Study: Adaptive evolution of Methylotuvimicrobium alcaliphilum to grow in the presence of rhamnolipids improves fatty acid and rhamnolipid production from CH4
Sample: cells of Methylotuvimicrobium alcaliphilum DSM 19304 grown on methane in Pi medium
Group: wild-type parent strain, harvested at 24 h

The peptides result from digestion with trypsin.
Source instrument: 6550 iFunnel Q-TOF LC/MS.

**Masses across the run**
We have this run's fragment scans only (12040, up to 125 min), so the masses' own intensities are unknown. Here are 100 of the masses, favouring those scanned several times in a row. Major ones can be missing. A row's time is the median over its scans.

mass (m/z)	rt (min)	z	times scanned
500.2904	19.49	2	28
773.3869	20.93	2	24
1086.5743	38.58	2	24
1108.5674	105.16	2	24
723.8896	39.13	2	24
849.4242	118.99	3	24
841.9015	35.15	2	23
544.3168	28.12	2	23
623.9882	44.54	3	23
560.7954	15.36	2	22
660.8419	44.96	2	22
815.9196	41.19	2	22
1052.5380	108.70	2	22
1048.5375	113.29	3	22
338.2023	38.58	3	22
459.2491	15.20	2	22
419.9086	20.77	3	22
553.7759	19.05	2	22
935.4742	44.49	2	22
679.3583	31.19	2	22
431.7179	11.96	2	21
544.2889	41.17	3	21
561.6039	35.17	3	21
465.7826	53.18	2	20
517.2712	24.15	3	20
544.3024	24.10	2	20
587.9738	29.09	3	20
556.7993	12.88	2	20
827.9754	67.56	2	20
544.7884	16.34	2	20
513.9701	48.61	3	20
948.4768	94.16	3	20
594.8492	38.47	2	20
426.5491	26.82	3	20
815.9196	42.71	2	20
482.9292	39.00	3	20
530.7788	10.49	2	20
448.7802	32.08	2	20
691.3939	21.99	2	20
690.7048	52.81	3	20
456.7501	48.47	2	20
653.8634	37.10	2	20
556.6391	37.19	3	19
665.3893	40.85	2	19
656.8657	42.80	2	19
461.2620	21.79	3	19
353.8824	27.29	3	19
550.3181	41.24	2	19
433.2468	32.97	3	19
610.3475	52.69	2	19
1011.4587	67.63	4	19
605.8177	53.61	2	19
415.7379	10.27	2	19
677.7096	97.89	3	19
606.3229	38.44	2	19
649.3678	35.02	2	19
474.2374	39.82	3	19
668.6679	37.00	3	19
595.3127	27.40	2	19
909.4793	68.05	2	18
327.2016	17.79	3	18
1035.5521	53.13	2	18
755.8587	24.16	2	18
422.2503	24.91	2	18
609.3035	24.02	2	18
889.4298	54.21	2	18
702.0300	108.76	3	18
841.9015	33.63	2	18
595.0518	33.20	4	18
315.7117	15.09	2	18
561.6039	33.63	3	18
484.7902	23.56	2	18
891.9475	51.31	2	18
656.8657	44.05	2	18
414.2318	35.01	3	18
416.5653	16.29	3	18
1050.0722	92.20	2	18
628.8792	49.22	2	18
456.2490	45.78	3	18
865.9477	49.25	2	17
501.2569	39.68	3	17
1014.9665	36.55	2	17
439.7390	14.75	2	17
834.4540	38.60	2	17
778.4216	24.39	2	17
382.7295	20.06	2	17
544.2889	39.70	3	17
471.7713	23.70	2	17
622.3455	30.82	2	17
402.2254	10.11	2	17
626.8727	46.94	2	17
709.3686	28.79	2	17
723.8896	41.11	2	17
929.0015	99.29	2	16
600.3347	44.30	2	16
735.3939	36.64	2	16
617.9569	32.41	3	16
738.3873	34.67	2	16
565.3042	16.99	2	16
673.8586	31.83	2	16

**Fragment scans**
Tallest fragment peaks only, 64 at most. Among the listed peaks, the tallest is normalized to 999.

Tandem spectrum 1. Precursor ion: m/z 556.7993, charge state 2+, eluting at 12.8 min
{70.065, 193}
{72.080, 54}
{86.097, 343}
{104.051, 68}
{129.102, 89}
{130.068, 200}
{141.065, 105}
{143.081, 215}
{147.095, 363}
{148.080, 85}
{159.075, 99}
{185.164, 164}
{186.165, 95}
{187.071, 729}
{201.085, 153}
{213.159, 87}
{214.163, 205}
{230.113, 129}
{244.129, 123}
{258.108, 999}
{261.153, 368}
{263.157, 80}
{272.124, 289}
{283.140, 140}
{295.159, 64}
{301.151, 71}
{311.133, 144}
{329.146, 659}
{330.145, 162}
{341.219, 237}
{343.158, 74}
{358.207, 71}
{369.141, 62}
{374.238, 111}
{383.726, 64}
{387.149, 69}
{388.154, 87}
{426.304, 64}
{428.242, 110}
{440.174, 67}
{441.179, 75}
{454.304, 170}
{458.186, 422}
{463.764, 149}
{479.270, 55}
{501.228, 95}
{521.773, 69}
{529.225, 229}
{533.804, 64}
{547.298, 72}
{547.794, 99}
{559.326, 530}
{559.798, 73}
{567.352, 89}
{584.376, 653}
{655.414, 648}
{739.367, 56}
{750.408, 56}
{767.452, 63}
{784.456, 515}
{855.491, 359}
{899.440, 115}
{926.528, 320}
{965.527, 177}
Best hit: ADAAEAPLLNK (confidence 99%)
Interpreted peaks: [(70.065, "immonium P"), (86.097, "immonium L/I"), (129.102, "y1-H2O"), (143.081, "int AA"), (159.075, "a2"), (187.071, "b2"), (201.085, "int AE"), (230.113, "a3"), (244.129, "y2-NH3"), (258.108, "b3"), (261.153, "y2"), (272.124, "int AAE"), (301.151, "a4"), (311.133, "b4-H2O"), (329.146, "b4"), (341.219, "int LLN"), (343.158, "int AAEA"), (374.238, "y3"), (383.726, "y7-H2O++"), (387.149, "int DAAE"), (440.174, "b5-H2O"), (458.186, "b5"), (463.764, "y9++"), (501.228, "a6"), (529.225, "b6"), (547.794, "precursor-H2O++"), (567.352, "y5-NH3"), (584.376, "y5"), (655.414, "y6"), (739.367, "b8"), (784.456, "y7"), (855.491, "y8"), (926.528, "y9")]

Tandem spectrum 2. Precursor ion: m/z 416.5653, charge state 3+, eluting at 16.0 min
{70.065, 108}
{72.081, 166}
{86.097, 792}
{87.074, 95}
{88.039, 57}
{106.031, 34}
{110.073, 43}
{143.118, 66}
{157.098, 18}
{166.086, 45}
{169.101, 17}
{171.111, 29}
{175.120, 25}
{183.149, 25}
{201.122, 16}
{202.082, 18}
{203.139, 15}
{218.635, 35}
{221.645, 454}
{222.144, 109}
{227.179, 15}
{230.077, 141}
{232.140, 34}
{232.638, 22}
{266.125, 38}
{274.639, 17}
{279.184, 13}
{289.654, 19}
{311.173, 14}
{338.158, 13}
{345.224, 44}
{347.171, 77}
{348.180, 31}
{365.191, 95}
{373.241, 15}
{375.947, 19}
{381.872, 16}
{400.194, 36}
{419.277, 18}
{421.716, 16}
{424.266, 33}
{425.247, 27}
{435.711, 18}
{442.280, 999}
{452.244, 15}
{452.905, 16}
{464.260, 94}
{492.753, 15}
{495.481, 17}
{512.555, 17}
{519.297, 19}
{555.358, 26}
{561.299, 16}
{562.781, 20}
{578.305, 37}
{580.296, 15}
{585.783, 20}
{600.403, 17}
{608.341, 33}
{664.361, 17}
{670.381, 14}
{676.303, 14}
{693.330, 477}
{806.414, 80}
Best hit: HQVVNDLPLGR (confidence 99%)
Interpreted peaks: [(70.065, "immonium P"), (72.081, "immonium V"), (86.097, "immonium L/I"), (88.039, "immonium D"), (110.073, "immonium H"), (143.118, "int LG-CO"), (171.111, "int LG"), (175.120, "y1"), (202.082, "int ND-CO"), (221.645, "y4++"), (230.077, "int ND"), (232.140, "y2"), (232.638, "b4++"), (266.125, "b2"), (289.654, "b5++"), (338.158, "b6-H2O++"), (345.224, "y3"), (347.171, "b6++"), (365.191, "b3"), (424.266, "y4-H2O"), (425.247, "y4-NH3"), (442.280, "y4"), (452.244, "b8++"), (464.260, "b4"), (555.358, "y5"), (578.305, "b5"), (670.381, "y6"), (676.303, "b6-NH3"), (693.330, "b6"), (806.414, "b7")]

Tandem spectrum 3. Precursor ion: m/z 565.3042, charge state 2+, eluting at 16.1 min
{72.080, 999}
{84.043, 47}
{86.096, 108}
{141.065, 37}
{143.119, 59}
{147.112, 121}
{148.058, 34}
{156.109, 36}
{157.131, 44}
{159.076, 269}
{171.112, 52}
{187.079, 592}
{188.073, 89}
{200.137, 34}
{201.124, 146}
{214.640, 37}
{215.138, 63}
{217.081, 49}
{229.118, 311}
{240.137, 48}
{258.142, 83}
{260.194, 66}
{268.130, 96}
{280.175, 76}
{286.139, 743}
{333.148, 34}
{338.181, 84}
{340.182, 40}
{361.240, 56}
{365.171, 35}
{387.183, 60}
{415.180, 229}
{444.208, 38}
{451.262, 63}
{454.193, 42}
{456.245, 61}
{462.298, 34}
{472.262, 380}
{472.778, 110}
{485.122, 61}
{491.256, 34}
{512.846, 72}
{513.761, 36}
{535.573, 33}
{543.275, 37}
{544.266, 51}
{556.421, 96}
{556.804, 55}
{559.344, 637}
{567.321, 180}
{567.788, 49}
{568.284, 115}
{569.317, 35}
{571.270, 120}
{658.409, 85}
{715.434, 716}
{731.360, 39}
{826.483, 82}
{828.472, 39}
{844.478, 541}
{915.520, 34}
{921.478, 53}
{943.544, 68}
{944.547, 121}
Best hit: DAVEGVPTTLK (confidence 99%)
Interpreted peaks: [(72.080, "immonium V"), (84.043, "immonium E-H2O"), (86.096, "immonium L/I"), (143.119, "int AV-CO"), (147.112, "y1"), (159.076, "a2"), (171.112, "int AV"), (201.124, "int VE-CO"), (215.138, "int TL"), (229.118, "int VE"), (258.142, "a3"), (260.194, "y2"), (268.130, "b3-H2O"), (280.175, "y5++"), (286.139, "b3"), (361.240, "y3"), (387.183, "a4"), (415.180, "b4"), (454.193, "b5-H2O"), (462.298, "y4"), (543.275, "a6"), (559.344, "y5"), (571.270, "b6"), (658.409, "y6"), (715.434, "y7"), (844.478, "y8"), (943.544, "y9")]

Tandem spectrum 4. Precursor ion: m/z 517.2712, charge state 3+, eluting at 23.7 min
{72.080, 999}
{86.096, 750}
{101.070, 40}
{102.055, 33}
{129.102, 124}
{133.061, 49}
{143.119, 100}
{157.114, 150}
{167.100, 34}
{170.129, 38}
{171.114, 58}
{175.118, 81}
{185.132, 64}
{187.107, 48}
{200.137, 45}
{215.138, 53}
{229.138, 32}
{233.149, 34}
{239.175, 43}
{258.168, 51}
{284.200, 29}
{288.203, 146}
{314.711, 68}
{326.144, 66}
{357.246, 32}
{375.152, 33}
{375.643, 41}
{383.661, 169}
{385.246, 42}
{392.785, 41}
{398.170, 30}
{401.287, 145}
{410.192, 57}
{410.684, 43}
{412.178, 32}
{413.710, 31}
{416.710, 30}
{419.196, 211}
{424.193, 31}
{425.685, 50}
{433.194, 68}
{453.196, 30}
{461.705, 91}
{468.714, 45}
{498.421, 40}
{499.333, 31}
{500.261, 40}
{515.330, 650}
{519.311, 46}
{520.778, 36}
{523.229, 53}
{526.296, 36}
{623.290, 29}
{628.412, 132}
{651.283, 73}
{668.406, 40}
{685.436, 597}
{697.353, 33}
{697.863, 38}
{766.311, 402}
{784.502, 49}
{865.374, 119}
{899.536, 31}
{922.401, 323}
Best hit: GVNHDQDVGINILR (confidence 99%)
Interpreted peaks: [(72.080, "immonium V"), (86.096, "immonium L/I"), (101.070, "immonium Q"), (129.102, "a2"), (143.119, "int GI-CO"), (171.114, "int GI"), (175.118, "y1"), (258.168, "y4++"), (288.203, "y2"), (314.711, "y5++"), (326.144, "b6++"), (383.661, "b7++"), (401.287, "y3"), (424.193, "b8-H2O++"), (433.194, "b8++"), (453.196, "b9-NH3++"), (461.705, "b9++"), (515.330, "y4"), (523.229, "b5"), (623.290, "b12-NH3++"), (628.412, "y5"), (651.283, "b6"), (668.406, "y6-NH3"), (685.436, "y6"), (766.311, "b7"), (784.502, "y7"), (865.374, "b8"), (899.536, "y8"), (922.401, "b9")]

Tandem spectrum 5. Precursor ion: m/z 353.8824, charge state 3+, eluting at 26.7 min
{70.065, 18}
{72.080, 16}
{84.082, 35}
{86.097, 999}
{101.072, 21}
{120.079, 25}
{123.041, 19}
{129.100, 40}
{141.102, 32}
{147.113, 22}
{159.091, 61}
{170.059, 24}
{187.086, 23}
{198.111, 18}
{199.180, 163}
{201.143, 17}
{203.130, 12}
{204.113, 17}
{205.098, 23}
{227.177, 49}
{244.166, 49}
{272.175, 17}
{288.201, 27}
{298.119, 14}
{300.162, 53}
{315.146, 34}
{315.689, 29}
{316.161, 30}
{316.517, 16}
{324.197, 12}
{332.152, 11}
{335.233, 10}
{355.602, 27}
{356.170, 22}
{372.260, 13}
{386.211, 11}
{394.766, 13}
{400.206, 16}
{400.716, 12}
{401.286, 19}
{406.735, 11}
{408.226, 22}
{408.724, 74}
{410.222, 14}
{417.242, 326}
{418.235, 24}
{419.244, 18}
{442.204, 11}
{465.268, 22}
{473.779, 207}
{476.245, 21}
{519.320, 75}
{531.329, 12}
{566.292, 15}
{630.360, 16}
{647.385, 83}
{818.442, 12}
Best hit: ILWQFKPK (confidence 99%)
Interpreted peaks: [(70.065, "immonium P"), (84.082, "immonium K-NH3"), (86.097, "immonium L/I"), (101.072, "immonium Q"), (120.079, "immonium F"), (147.113, "y1"), (159.091, "immonium W"), (199.180, "a2"), (227.177, "b2"), (244.166, "y2"), (315.146, "int WQ"), (315.689, "y5-NH3++"), (324.197, "y5++"), (372.260, "y3"), (408.724, "y6-NH3++"), (417.242, "y6++"), (465.268, "y7-NH3++"), (473.779, "y7++"), (519.320, "y4"), (630.360, "y5-NH3"), (647.385, "y5")]

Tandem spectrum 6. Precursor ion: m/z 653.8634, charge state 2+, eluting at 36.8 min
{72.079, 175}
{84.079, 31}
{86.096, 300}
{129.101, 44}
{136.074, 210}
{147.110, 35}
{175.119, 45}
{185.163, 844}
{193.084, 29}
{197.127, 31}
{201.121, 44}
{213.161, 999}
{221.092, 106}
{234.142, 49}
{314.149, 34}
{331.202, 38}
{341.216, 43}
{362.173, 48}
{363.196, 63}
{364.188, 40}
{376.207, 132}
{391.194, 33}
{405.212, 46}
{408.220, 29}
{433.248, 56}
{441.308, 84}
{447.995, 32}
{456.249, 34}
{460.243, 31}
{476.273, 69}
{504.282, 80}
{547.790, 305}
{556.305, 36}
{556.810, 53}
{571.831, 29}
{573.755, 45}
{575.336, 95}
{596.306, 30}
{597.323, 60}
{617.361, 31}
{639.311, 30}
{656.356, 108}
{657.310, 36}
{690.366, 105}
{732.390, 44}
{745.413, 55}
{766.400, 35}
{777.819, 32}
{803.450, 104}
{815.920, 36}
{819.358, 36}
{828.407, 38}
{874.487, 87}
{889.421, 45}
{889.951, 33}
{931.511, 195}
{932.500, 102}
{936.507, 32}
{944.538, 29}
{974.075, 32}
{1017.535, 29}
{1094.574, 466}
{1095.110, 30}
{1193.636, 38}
Best hit: IVYGALDVIESK (confidence 99%)
Interpreted peaks: [(72.079, "immonium V"), (84.079, "immonium K-NH3"), (86.096, "immonium L/I"), (129.101, "y1-H2O"), (136.074, "immonium Y"), (185.163, "a2"), (213.161, "b2"), (221.092, "int YG"), (234.142, "y2"), (405.212, "int YGAL"), (433.248, "b4"), (476.273, "y4"), (504.282, "b5"), (547.790, "y10++"), (575.336, "y5"), (597.323, "y11++"), (617.361, "b6"), (690.366, "y6"), (732.390, "b7"), (803.450, "y7"), (874.487, "y8"), (931.511, "y9"), (944.538, "b9"), (1094.574, "y10"), (1193.636, "y11")]

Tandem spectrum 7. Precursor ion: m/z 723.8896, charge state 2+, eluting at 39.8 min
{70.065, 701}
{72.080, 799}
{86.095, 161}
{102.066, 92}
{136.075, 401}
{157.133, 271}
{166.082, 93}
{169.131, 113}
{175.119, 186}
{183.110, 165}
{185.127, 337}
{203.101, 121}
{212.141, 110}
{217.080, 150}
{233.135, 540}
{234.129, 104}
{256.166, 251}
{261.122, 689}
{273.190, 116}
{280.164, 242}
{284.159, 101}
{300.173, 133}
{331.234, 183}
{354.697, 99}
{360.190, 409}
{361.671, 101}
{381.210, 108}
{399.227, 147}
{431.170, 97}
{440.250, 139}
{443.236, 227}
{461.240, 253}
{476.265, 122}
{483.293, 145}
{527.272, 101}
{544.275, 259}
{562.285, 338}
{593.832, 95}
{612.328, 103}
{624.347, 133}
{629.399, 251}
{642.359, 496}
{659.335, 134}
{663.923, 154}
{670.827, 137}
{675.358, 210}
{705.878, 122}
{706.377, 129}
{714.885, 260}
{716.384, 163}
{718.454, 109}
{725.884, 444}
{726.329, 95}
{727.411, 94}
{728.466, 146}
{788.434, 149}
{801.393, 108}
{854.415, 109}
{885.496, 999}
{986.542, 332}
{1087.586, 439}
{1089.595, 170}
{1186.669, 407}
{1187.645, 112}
Best hit: YPVTTPLQAGLMR (confidence 99%)
Interpreted peaks: [(70.065, "immonium P"), (72.080, "immonium V"), (86.095, "immonium L/I"), (136.075, "immonium Y"), (175.119, "y1"), (203.101, "int TT"), (261.122, "b2"), (360.190, "b3"), (440.250, "int TPLQ"), (461.240, "b4"), (476.265, "y4"), (544.275, "b5-H2O"), (562.285, "b5"), (593.832, "y11++"), (642.359, "y12++"), (659.335, "b6"), (675.358, "y6"), (714.885, "precursor-H2O++"), (885.496, "y8"), (986.542, "y9"), (1087.586, "y10")]

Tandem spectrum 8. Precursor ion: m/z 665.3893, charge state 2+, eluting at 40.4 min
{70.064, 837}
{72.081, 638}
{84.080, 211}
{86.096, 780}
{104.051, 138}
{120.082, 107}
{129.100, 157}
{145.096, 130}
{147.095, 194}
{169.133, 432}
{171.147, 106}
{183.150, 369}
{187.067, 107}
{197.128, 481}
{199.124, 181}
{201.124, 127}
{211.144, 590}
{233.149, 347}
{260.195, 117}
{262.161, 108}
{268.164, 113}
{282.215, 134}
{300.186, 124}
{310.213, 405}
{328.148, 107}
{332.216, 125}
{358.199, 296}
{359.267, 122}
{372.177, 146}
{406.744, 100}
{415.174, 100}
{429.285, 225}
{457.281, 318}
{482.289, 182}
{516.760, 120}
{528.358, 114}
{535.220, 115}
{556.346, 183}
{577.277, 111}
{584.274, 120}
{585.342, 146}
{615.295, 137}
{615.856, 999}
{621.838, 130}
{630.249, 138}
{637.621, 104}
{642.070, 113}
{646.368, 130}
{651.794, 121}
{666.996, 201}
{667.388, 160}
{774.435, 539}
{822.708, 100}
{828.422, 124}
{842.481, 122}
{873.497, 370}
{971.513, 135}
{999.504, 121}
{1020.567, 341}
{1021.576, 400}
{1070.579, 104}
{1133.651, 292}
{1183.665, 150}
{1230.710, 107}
Best hit: VPLFVQTGEVIK (confidence 99%)
Interpreted peaks: [(70.064, "immonium P"), (72.081, "immonium V"), (84.080, "immonium K-NH3"), (86.096, "immonium L/I"), (120.082, "immonium F"), (129.100, "y1-H2O"), (169.133, "a2"), (183.150, "int PL-CO"), (197.128, "b2"), (211.144, "int PL"), (260.195, "y2"), (282.215, "a3"), (310.213, "b3"), (359.267, "y3"), (429.285, "a4"), (457.281, "b4"), (556.346, "b5"), (615.856, "y11++"), (646.368, "y6"), (667.388, "b6-NH3"), (774.435, "y7"), (842.481, "b8"), (873.497, "y8"), (971.513, "b9"), (1020.567, "y9"), (1021.576, "y9 isotope"), (1070.579, "b10"), (1133.651, "y10"), (1183.665, "b11"), (1230.710, "y11")]

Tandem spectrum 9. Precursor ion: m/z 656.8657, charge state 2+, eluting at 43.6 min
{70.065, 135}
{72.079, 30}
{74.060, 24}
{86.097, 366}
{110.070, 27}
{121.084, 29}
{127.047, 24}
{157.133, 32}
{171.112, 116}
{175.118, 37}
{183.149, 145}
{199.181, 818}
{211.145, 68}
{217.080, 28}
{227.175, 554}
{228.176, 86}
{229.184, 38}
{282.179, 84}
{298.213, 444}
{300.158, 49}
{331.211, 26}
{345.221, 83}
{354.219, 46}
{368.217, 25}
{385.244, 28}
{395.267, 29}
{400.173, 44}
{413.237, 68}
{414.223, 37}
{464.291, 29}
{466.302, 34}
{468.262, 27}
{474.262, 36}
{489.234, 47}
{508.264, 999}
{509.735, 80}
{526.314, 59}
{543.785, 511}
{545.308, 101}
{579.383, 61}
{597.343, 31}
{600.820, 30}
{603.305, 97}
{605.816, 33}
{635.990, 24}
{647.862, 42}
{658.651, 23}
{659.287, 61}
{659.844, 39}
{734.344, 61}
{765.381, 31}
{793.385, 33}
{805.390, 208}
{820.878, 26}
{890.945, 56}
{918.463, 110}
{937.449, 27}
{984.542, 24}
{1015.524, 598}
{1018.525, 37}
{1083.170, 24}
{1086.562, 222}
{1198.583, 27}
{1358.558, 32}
Best hit: LIAPIAMEEGLR (confidence 99%)
Interpreted peaks: [(70.065, "immonium P"), (86.097, "immonium L/I"), (171.112, "int GL"), (175.118, "y1"), (183.149, "int PI-CO"), (199.181, "a2"), (211.145, "int PI"), (227.175, "b2"), (282.179, "int IAP"), (298.213, "b3"), (345.221, "y3"), (395.267, "b4"), (474.262, "y4"), (508.264, "y9++"), (543.785, "y10++"), (579.383, "b6"), (603.305, "y5"), (647.862, "precursor-H2O++"), (734.344, "y6"), (805.390, "y7"), (918.463, "y8"), (1015.524, "y9"), (1086.562, "y10")]

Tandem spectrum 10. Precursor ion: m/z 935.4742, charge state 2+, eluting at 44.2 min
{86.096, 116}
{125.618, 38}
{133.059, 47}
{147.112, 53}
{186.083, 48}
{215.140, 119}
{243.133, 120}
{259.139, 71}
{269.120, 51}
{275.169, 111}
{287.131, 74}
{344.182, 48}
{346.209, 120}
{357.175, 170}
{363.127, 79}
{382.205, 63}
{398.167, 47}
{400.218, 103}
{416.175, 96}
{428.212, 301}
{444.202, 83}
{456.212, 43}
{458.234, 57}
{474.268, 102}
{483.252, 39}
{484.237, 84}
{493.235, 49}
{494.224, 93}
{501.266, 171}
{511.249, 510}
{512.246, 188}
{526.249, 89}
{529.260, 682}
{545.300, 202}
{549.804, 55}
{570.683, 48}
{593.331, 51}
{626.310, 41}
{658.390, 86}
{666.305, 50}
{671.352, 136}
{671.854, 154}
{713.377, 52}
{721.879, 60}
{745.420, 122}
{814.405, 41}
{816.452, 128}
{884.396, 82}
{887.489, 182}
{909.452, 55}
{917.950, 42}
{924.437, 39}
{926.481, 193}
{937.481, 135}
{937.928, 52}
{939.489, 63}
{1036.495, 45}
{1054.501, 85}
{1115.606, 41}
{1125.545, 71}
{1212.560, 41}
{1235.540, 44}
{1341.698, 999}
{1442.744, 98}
Best hit: IENATPEEVAASIAGAAQK (confidence 99%)
Interpreted peaks: [(86.096, "immonium L/I"), (147.112, "y1"), (215.140, "a2"), (243.133, "b2"), (275.169, "y2"), (346.209, "y3"), (357.175, "b3"), (400.218, "y4-NH3"), (416.175, "int ENAT"), (428.212, "b4"), (474.268, "y5"), (501.266, "a5"), (511.249, "b5-H2O"), (526.249, "int PEEVA"), (529.260, "b5"), (545.300, "y6"), (626.310, "b6"), (658.390, "y7"), (671.352, "y14++"), (671.854, "y14++ isotope"), (721.879, "y15++"), (745.420, "y8"), (814.405, "y17++"), (816.452, "y9"), (884.396, "b8"), (887.489, "y10"), (926.481, "precursor-H2O++"), (1036.495, "b10-H2O"), (1054.501, "b10"), (1115.606, "y12"), (1125.545, "b11"), (1212.560, "b12"), (1341.698, "y14"), (1442.744, "y15")]

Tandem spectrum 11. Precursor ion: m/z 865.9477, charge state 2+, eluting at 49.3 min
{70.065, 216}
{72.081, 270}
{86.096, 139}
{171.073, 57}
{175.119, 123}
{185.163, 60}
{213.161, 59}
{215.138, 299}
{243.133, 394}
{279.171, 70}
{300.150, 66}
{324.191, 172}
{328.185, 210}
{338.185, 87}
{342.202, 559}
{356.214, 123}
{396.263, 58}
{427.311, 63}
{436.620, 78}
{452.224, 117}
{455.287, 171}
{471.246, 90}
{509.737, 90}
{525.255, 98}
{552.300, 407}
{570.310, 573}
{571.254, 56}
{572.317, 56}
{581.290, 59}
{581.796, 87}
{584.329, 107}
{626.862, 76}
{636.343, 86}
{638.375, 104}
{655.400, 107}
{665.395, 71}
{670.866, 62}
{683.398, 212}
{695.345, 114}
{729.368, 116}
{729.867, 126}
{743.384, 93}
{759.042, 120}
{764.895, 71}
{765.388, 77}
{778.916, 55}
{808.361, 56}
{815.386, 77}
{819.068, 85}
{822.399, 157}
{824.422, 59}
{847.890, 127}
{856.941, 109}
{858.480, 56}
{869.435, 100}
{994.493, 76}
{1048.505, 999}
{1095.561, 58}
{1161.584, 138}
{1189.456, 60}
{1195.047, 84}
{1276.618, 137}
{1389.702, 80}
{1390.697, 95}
Best hit: ELVLDLPEGEAINYR (confidence 99%)
Interpreted peaks: [(70.065, "immonium P"), (72.081, "immonium V"), (86.096, "immonium L/I"), (175.119, "y1"), (185.163, "int LV-CO"), (213.161, "int LV"), (215.138, "a2"), (243.133, "b2"), (324.191, "b3-H2O"), (328.185, "int VLD"), (338.185, "y2"), (342.202, "b3"), (452.224, "y3"), (455.287, "b4"), (552.300, "b5-H2O"), (570.310, "b5"), (581.290, "y10++"), (636.343, "y5"), (655.400, "a6"), (665.395, "b6-H2O"), (683.398, "b6"), (695.345, "y12++"), (765.388, "y6"), (822.399, "y7"), (856.941, "precursor-H2O++"), (1048.505, "y9"), (1095.561, "b10"), (1161.584, "y10"), (1276.618, "y11"), (1389.702, "y12"), (1390.697, "y12 isotope")]

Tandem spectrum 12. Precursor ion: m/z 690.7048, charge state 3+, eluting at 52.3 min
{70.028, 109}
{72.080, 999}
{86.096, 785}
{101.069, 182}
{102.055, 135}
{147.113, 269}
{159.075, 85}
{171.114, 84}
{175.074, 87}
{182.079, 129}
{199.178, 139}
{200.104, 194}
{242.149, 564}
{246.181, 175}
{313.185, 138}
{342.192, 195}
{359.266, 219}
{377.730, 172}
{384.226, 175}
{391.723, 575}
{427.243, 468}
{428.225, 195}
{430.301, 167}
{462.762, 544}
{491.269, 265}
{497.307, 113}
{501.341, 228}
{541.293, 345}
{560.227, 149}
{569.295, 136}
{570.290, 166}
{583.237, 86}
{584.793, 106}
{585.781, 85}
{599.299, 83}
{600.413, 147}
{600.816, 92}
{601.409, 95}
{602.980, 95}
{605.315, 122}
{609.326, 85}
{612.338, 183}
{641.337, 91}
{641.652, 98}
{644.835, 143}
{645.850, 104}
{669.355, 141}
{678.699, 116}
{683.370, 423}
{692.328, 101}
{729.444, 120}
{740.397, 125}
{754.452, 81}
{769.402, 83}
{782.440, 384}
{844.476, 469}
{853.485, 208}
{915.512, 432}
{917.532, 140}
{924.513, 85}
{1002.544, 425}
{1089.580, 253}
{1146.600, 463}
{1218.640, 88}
Best hit: IQAAIDAVAAGSSADEVAALVK (confidence 99%)
Interpreted peaks: [(72.080, "immonium V"), (86.096, "immonium L/I"), (101.069, "immonium Q"), (102.055, "immonium E"), (147.113, "y1"), (159.075, "int SA"), (171.114, "int AV"), (200.104, "int QA"), (242.149, "b2"), (246.181, "y2"), (313.185, "b3"), (359.266, "y3"), (384.226, "b4"), (430.301, "y4"), (497.307, "b5"), (501.341, "y5"), (600.413, "y6"), (600.816, "y13-NH3++"), (609.326, "y13++"), (612.338, "b6"), (644.835, "y14++"), (683.370, "b7"), (729.444, "y7"), (782.440, "b8"), (844.476, "y8"), (853.485, "b9"), (915.512, "y9"), (924.513, "b10"), (1002.544, "y10"), (1089.580, "y11"), (1146.600, "y12")]

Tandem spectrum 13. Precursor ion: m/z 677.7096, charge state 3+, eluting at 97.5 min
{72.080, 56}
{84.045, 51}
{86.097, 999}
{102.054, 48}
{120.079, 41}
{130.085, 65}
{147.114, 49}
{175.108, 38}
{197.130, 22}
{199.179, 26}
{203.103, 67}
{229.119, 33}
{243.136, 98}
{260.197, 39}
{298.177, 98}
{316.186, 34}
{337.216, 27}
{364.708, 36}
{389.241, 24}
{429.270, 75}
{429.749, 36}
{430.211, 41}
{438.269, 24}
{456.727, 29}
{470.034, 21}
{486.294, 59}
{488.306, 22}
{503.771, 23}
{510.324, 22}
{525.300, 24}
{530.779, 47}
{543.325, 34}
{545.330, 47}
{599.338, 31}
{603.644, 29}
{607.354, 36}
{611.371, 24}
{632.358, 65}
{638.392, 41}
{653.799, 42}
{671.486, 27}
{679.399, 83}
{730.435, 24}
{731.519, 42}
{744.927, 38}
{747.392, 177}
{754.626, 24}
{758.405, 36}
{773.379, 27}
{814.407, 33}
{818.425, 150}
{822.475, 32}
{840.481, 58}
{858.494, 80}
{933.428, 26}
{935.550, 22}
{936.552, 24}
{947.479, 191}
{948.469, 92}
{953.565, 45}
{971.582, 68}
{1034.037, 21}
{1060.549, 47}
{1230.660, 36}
Best hit: TTLISTIAGLIEADSGEVLK (confidence 99%)
Interpreted peaks: [(72.080, "immonium V"), (84.045, "immonium E-H2O"), (86.097, "immonium L/I"), (102.054, "immonium E"), (130.085, "y1-NH3"), (147.114, "y1"), (175.108, "a2"), (203.103, "b2"), (229.119, "int EV"), (243.136, "int IE"), (260.197, "y2"), (298.177, "b3-H2O"), (316.186, "b3"), (429.270, "b4"), (488.306, "y4"), (530.779, "y10++"), (545.330, "y5"), (599.338, "b6-H2O"), (632.358, "y6"), (730.435, "b7"), (747.392, "y7"), (758.405, "y15++"), (818.425, "y8"), (840.481, "b9-H2O"), (858.494, "b9"), (947.479, "y9"), (953.565, "b10-H2O"), (971.582, "b10"), (1060.549, "y10"), (1230.660, "y12")]

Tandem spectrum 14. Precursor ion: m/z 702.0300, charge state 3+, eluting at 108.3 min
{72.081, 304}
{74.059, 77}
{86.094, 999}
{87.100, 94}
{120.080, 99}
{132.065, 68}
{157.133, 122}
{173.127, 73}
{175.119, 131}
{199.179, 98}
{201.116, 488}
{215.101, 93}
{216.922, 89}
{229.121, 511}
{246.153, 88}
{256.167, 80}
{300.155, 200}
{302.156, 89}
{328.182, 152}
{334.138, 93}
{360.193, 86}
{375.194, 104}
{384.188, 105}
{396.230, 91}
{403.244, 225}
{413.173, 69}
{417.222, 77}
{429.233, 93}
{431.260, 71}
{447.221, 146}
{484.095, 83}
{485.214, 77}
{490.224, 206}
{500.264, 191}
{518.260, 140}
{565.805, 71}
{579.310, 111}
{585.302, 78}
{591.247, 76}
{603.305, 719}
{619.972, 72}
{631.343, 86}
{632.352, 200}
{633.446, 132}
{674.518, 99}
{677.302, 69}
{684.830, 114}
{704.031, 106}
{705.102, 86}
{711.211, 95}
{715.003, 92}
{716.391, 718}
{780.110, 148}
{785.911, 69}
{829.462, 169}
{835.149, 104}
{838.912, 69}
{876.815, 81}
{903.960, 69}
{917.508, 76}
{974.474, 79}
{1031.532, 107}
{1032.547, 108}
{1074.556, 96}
Best hit: DLAFAIVDEVDSILIDEAR (confidence 99%)
Interpreted peaks: [(72.081, "immonium V"), (86.094, "immonium L/I"), (120.080, "immonium F"), (175.119, "y1"), (215.101, "int VD"), (229.121, "b2"), (246.153, "y2"), (300.155, "b3"), (302.156, "y5++"), (375.194, "y3"), (429.233, "int DSIL"), (447.221, "b4"), (490.224, "y4"), (518.260, "b5"), (565.805, "y10++"), (585.302, "y5-H2O"), (603.305, "y5"), (631.343, "b6"), (716.391, "y6"), (829.462, "y7"), (974.474, "b9"), (1031.532, "y9")]

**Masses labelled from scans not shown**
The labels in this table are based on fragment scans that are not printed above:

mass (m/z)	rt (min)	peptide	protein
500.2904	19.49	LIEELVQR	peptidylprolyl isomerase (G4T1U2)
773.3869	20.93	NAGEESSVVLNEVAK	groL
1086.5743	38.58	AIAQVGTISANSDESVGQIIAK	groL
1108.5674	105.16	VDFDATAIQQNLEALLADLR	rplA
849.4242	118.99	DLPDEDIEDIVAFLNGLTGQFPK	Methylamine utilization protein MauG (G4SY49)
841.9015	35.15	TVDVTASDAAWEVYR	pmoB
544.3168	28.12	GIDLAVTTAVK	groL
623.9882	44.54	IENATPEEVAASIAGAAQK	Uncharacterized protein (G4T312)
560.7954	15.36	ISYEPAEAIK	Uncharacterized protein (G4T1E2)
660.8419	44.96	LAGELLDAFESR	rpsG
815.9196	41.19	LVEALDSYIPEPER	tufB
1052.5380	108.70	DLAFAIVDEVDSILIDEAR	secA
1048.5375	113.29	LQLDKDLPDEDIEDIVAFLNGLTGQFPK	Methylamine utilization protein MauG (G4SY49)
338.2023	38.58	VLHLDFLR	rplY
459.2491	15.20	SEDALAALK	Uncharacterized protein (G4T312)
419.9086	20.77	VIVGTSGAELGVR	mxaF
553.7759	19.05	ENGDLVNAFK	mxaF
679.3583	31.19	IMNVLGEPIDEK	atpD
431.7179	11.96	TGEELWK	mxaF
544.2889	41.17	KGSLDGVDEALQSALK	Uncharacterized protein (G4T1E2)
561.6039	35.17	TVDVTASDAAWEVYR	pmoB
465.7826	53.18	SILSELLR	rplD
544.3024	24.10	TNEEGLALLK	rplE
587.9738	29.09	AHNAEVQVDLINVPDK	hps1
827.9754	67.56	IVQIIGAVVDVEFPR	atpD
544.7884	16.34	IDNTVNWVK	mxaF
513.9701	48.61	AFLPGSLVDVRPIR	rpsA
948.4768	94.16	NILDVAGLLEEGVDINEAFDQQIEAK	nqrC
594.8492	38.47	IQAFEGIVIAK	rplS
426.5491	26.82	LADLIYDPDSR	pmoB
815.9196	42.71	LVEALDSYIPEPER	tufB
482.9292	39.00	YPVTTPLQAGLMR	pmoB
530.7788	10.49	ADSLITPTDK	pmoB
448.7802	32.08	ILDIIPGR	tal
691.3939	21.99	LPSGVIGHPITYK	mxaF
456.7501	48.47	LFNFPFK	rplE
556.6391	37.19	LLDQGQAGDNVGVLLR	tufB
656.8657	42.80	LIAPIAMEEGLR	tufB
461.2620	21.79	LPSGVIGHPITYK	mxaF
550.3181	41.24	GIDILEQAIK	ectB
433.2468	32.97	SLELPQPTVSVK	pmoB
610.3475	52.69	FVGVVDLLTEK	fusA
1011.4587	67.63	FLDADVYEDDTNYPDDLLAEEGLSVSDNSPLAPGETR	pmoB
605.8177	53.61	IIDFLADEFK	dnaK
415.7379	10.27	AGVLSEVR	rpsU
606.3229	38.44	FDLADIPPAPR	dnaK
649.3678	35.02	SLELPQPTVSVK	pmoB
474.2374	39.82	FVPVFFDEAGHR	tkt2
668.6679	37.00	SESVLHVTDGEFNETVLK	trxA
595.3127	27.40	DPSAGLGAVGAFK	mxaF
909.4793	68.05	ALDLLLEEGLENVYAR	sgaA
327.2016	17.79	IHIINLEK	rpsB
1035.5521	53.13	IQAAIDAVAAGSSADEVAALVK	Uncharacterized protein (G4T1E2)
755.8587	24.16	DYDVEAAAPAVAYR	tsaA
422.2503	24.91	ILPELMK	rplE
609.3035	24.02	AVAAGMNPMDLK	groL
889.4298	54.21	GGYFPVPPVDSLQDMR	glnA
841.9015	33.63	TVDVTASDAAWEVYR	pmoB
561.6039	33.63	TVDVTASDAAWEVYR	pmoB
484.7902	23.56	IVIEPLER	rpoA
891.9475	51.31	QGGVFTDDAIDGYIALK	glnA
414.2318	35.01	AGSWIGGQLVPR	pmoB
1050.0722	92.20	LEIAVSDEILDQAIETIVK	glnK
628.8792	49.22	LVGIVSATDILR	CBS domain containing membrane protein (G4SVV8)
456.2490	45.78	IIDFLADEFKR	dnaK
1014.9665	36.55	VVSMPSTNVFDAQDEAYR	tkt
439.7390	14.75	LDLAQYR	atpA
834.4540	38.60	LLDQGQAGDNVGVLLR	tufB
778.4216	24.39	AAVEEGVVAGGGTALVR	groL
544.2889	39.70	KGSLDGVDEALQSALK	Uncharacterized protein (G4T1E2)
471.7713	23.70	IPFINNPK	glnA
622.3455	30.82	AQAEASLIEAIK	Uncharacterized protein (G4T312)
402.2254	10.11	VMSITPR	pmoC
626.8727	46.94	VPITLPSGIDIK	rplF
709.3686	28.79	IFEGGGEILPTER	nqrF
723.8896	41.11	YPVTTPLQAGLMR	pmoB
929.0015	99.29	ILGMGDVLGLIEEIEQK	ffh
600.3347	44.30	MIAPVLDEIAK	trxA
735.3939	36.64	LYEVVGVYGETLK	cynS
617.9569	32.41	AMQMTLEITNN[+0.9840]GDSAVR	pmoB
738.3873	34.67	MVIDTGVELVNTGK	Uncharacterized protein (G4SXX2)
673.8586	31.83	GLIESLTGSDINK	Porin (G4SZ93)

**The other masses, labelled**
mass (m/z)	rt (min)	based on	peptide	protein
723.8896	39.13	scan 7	YPVTTPLQAGLMR	pmoB
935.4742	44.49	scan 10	IENATPEEVAASIAGAAQK	Uncharacterized protein (G4T312)
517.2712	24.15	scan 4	GVNHDQDVGINILR	groL
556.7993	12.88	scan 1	ADAAEAPLLNK	pmoC
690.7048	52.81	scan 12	IQAAIDAVAAGSSADEVAALVK	Uncharacterized protein (G4T1E2)
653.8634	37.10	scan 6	IVYGALDVIESK	rpsG
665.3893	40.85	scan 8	VPLFVQTGEVIK	efp
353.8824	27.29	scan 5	ILWQFKPK	mxaF
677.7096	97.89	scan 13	TTLISTIAGLIEADSGEVLK	Nitrate ABC transporter, ATPase subunits C and D (G4SU59)
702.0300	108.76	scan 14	DLAFAIVDEVDSILIDEAR	secA
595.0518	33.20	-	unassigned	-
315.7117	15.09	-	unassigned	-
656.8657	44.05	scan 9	LIAPIAMEEGLR	tufB
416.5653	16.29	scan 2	HQVVNDLPLGR	tsaA
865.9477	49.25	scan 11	ELVLDLPEGEAINYR	nqrF
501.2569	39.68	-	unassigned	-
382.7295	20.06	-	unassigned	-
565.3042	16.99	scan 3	DAVEGVPTTLK	rplL

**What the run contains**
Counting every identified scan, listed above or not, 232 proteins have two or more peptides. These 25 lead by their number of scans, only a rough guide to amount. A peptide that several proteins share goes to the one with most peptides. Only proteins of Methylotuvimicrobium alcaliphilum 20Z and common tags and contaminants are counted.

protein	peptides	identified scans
Particulate methane monooxygenase, B subunit (pmoB, G4SZ64)	25	851
Chaperonin GroEL (groL, G4SW72)	24	574
Methanol dehydrogenase, large subunit (mxaF, G4SV13)	27	477
Elongation factor Tu (tufB, G4STM9)	18	442
ATP synthase subunit beta (atpD, G4SWW9)	17	267
Transketolase (tkt, G4T0K3)	19	212
Chaperone protein DnaK (dnaK, G4T2C5)	20	211
Glutamine synthetase (glnA, G4T2S0)	17	209
30S ribosomal protein S1 (rpsA, G4SWF8)	15	195
Uncharacterized protein (MEALZ_1979, G4T312)	4	188
Uncharacterized protein (MEALZ_4035, G4T1E2)	8	183
ATP synthase subunit alpha (atpA, G4SWW7)	18	178
Fructose-bisphosphate aldolase (fbaA, G4T0J9)	7	129
Elongation factor G (fusA, G4T3R0)	17	124
Elongation factor Ts (tsf, G4T1V3)	9	119
Nitrate ABC transporter, ATPase subunits C and D (MEALZ_2284, G4SU59)	8	119
Thioredoxin peroxidase (tsaA, G4T0M0)	9	115
Large ribosomal subunit protein uL1 (rplA, G4STN1)	8	115
Methylamine utilization protein MauG (MEALZ_2671, G4SY49)	12	113
Transaldolase (tal, G4T0K0)	11	108
3-hexulose-6-phosphate synthase (hps1, G4T0K5)	12	107
DNA-directed RNA polymerase subunit beta' (rpoC, G4STM4)	21	104
Large ribosomal subunit protein uL5 (rplE, G4STK6)	8	101
Glyceraldehyde-3-phosphate dehydrogenase (gap, G4T2L6)	9	98
Chaperone protein HtpG (htpG, G4SUC0)	16	94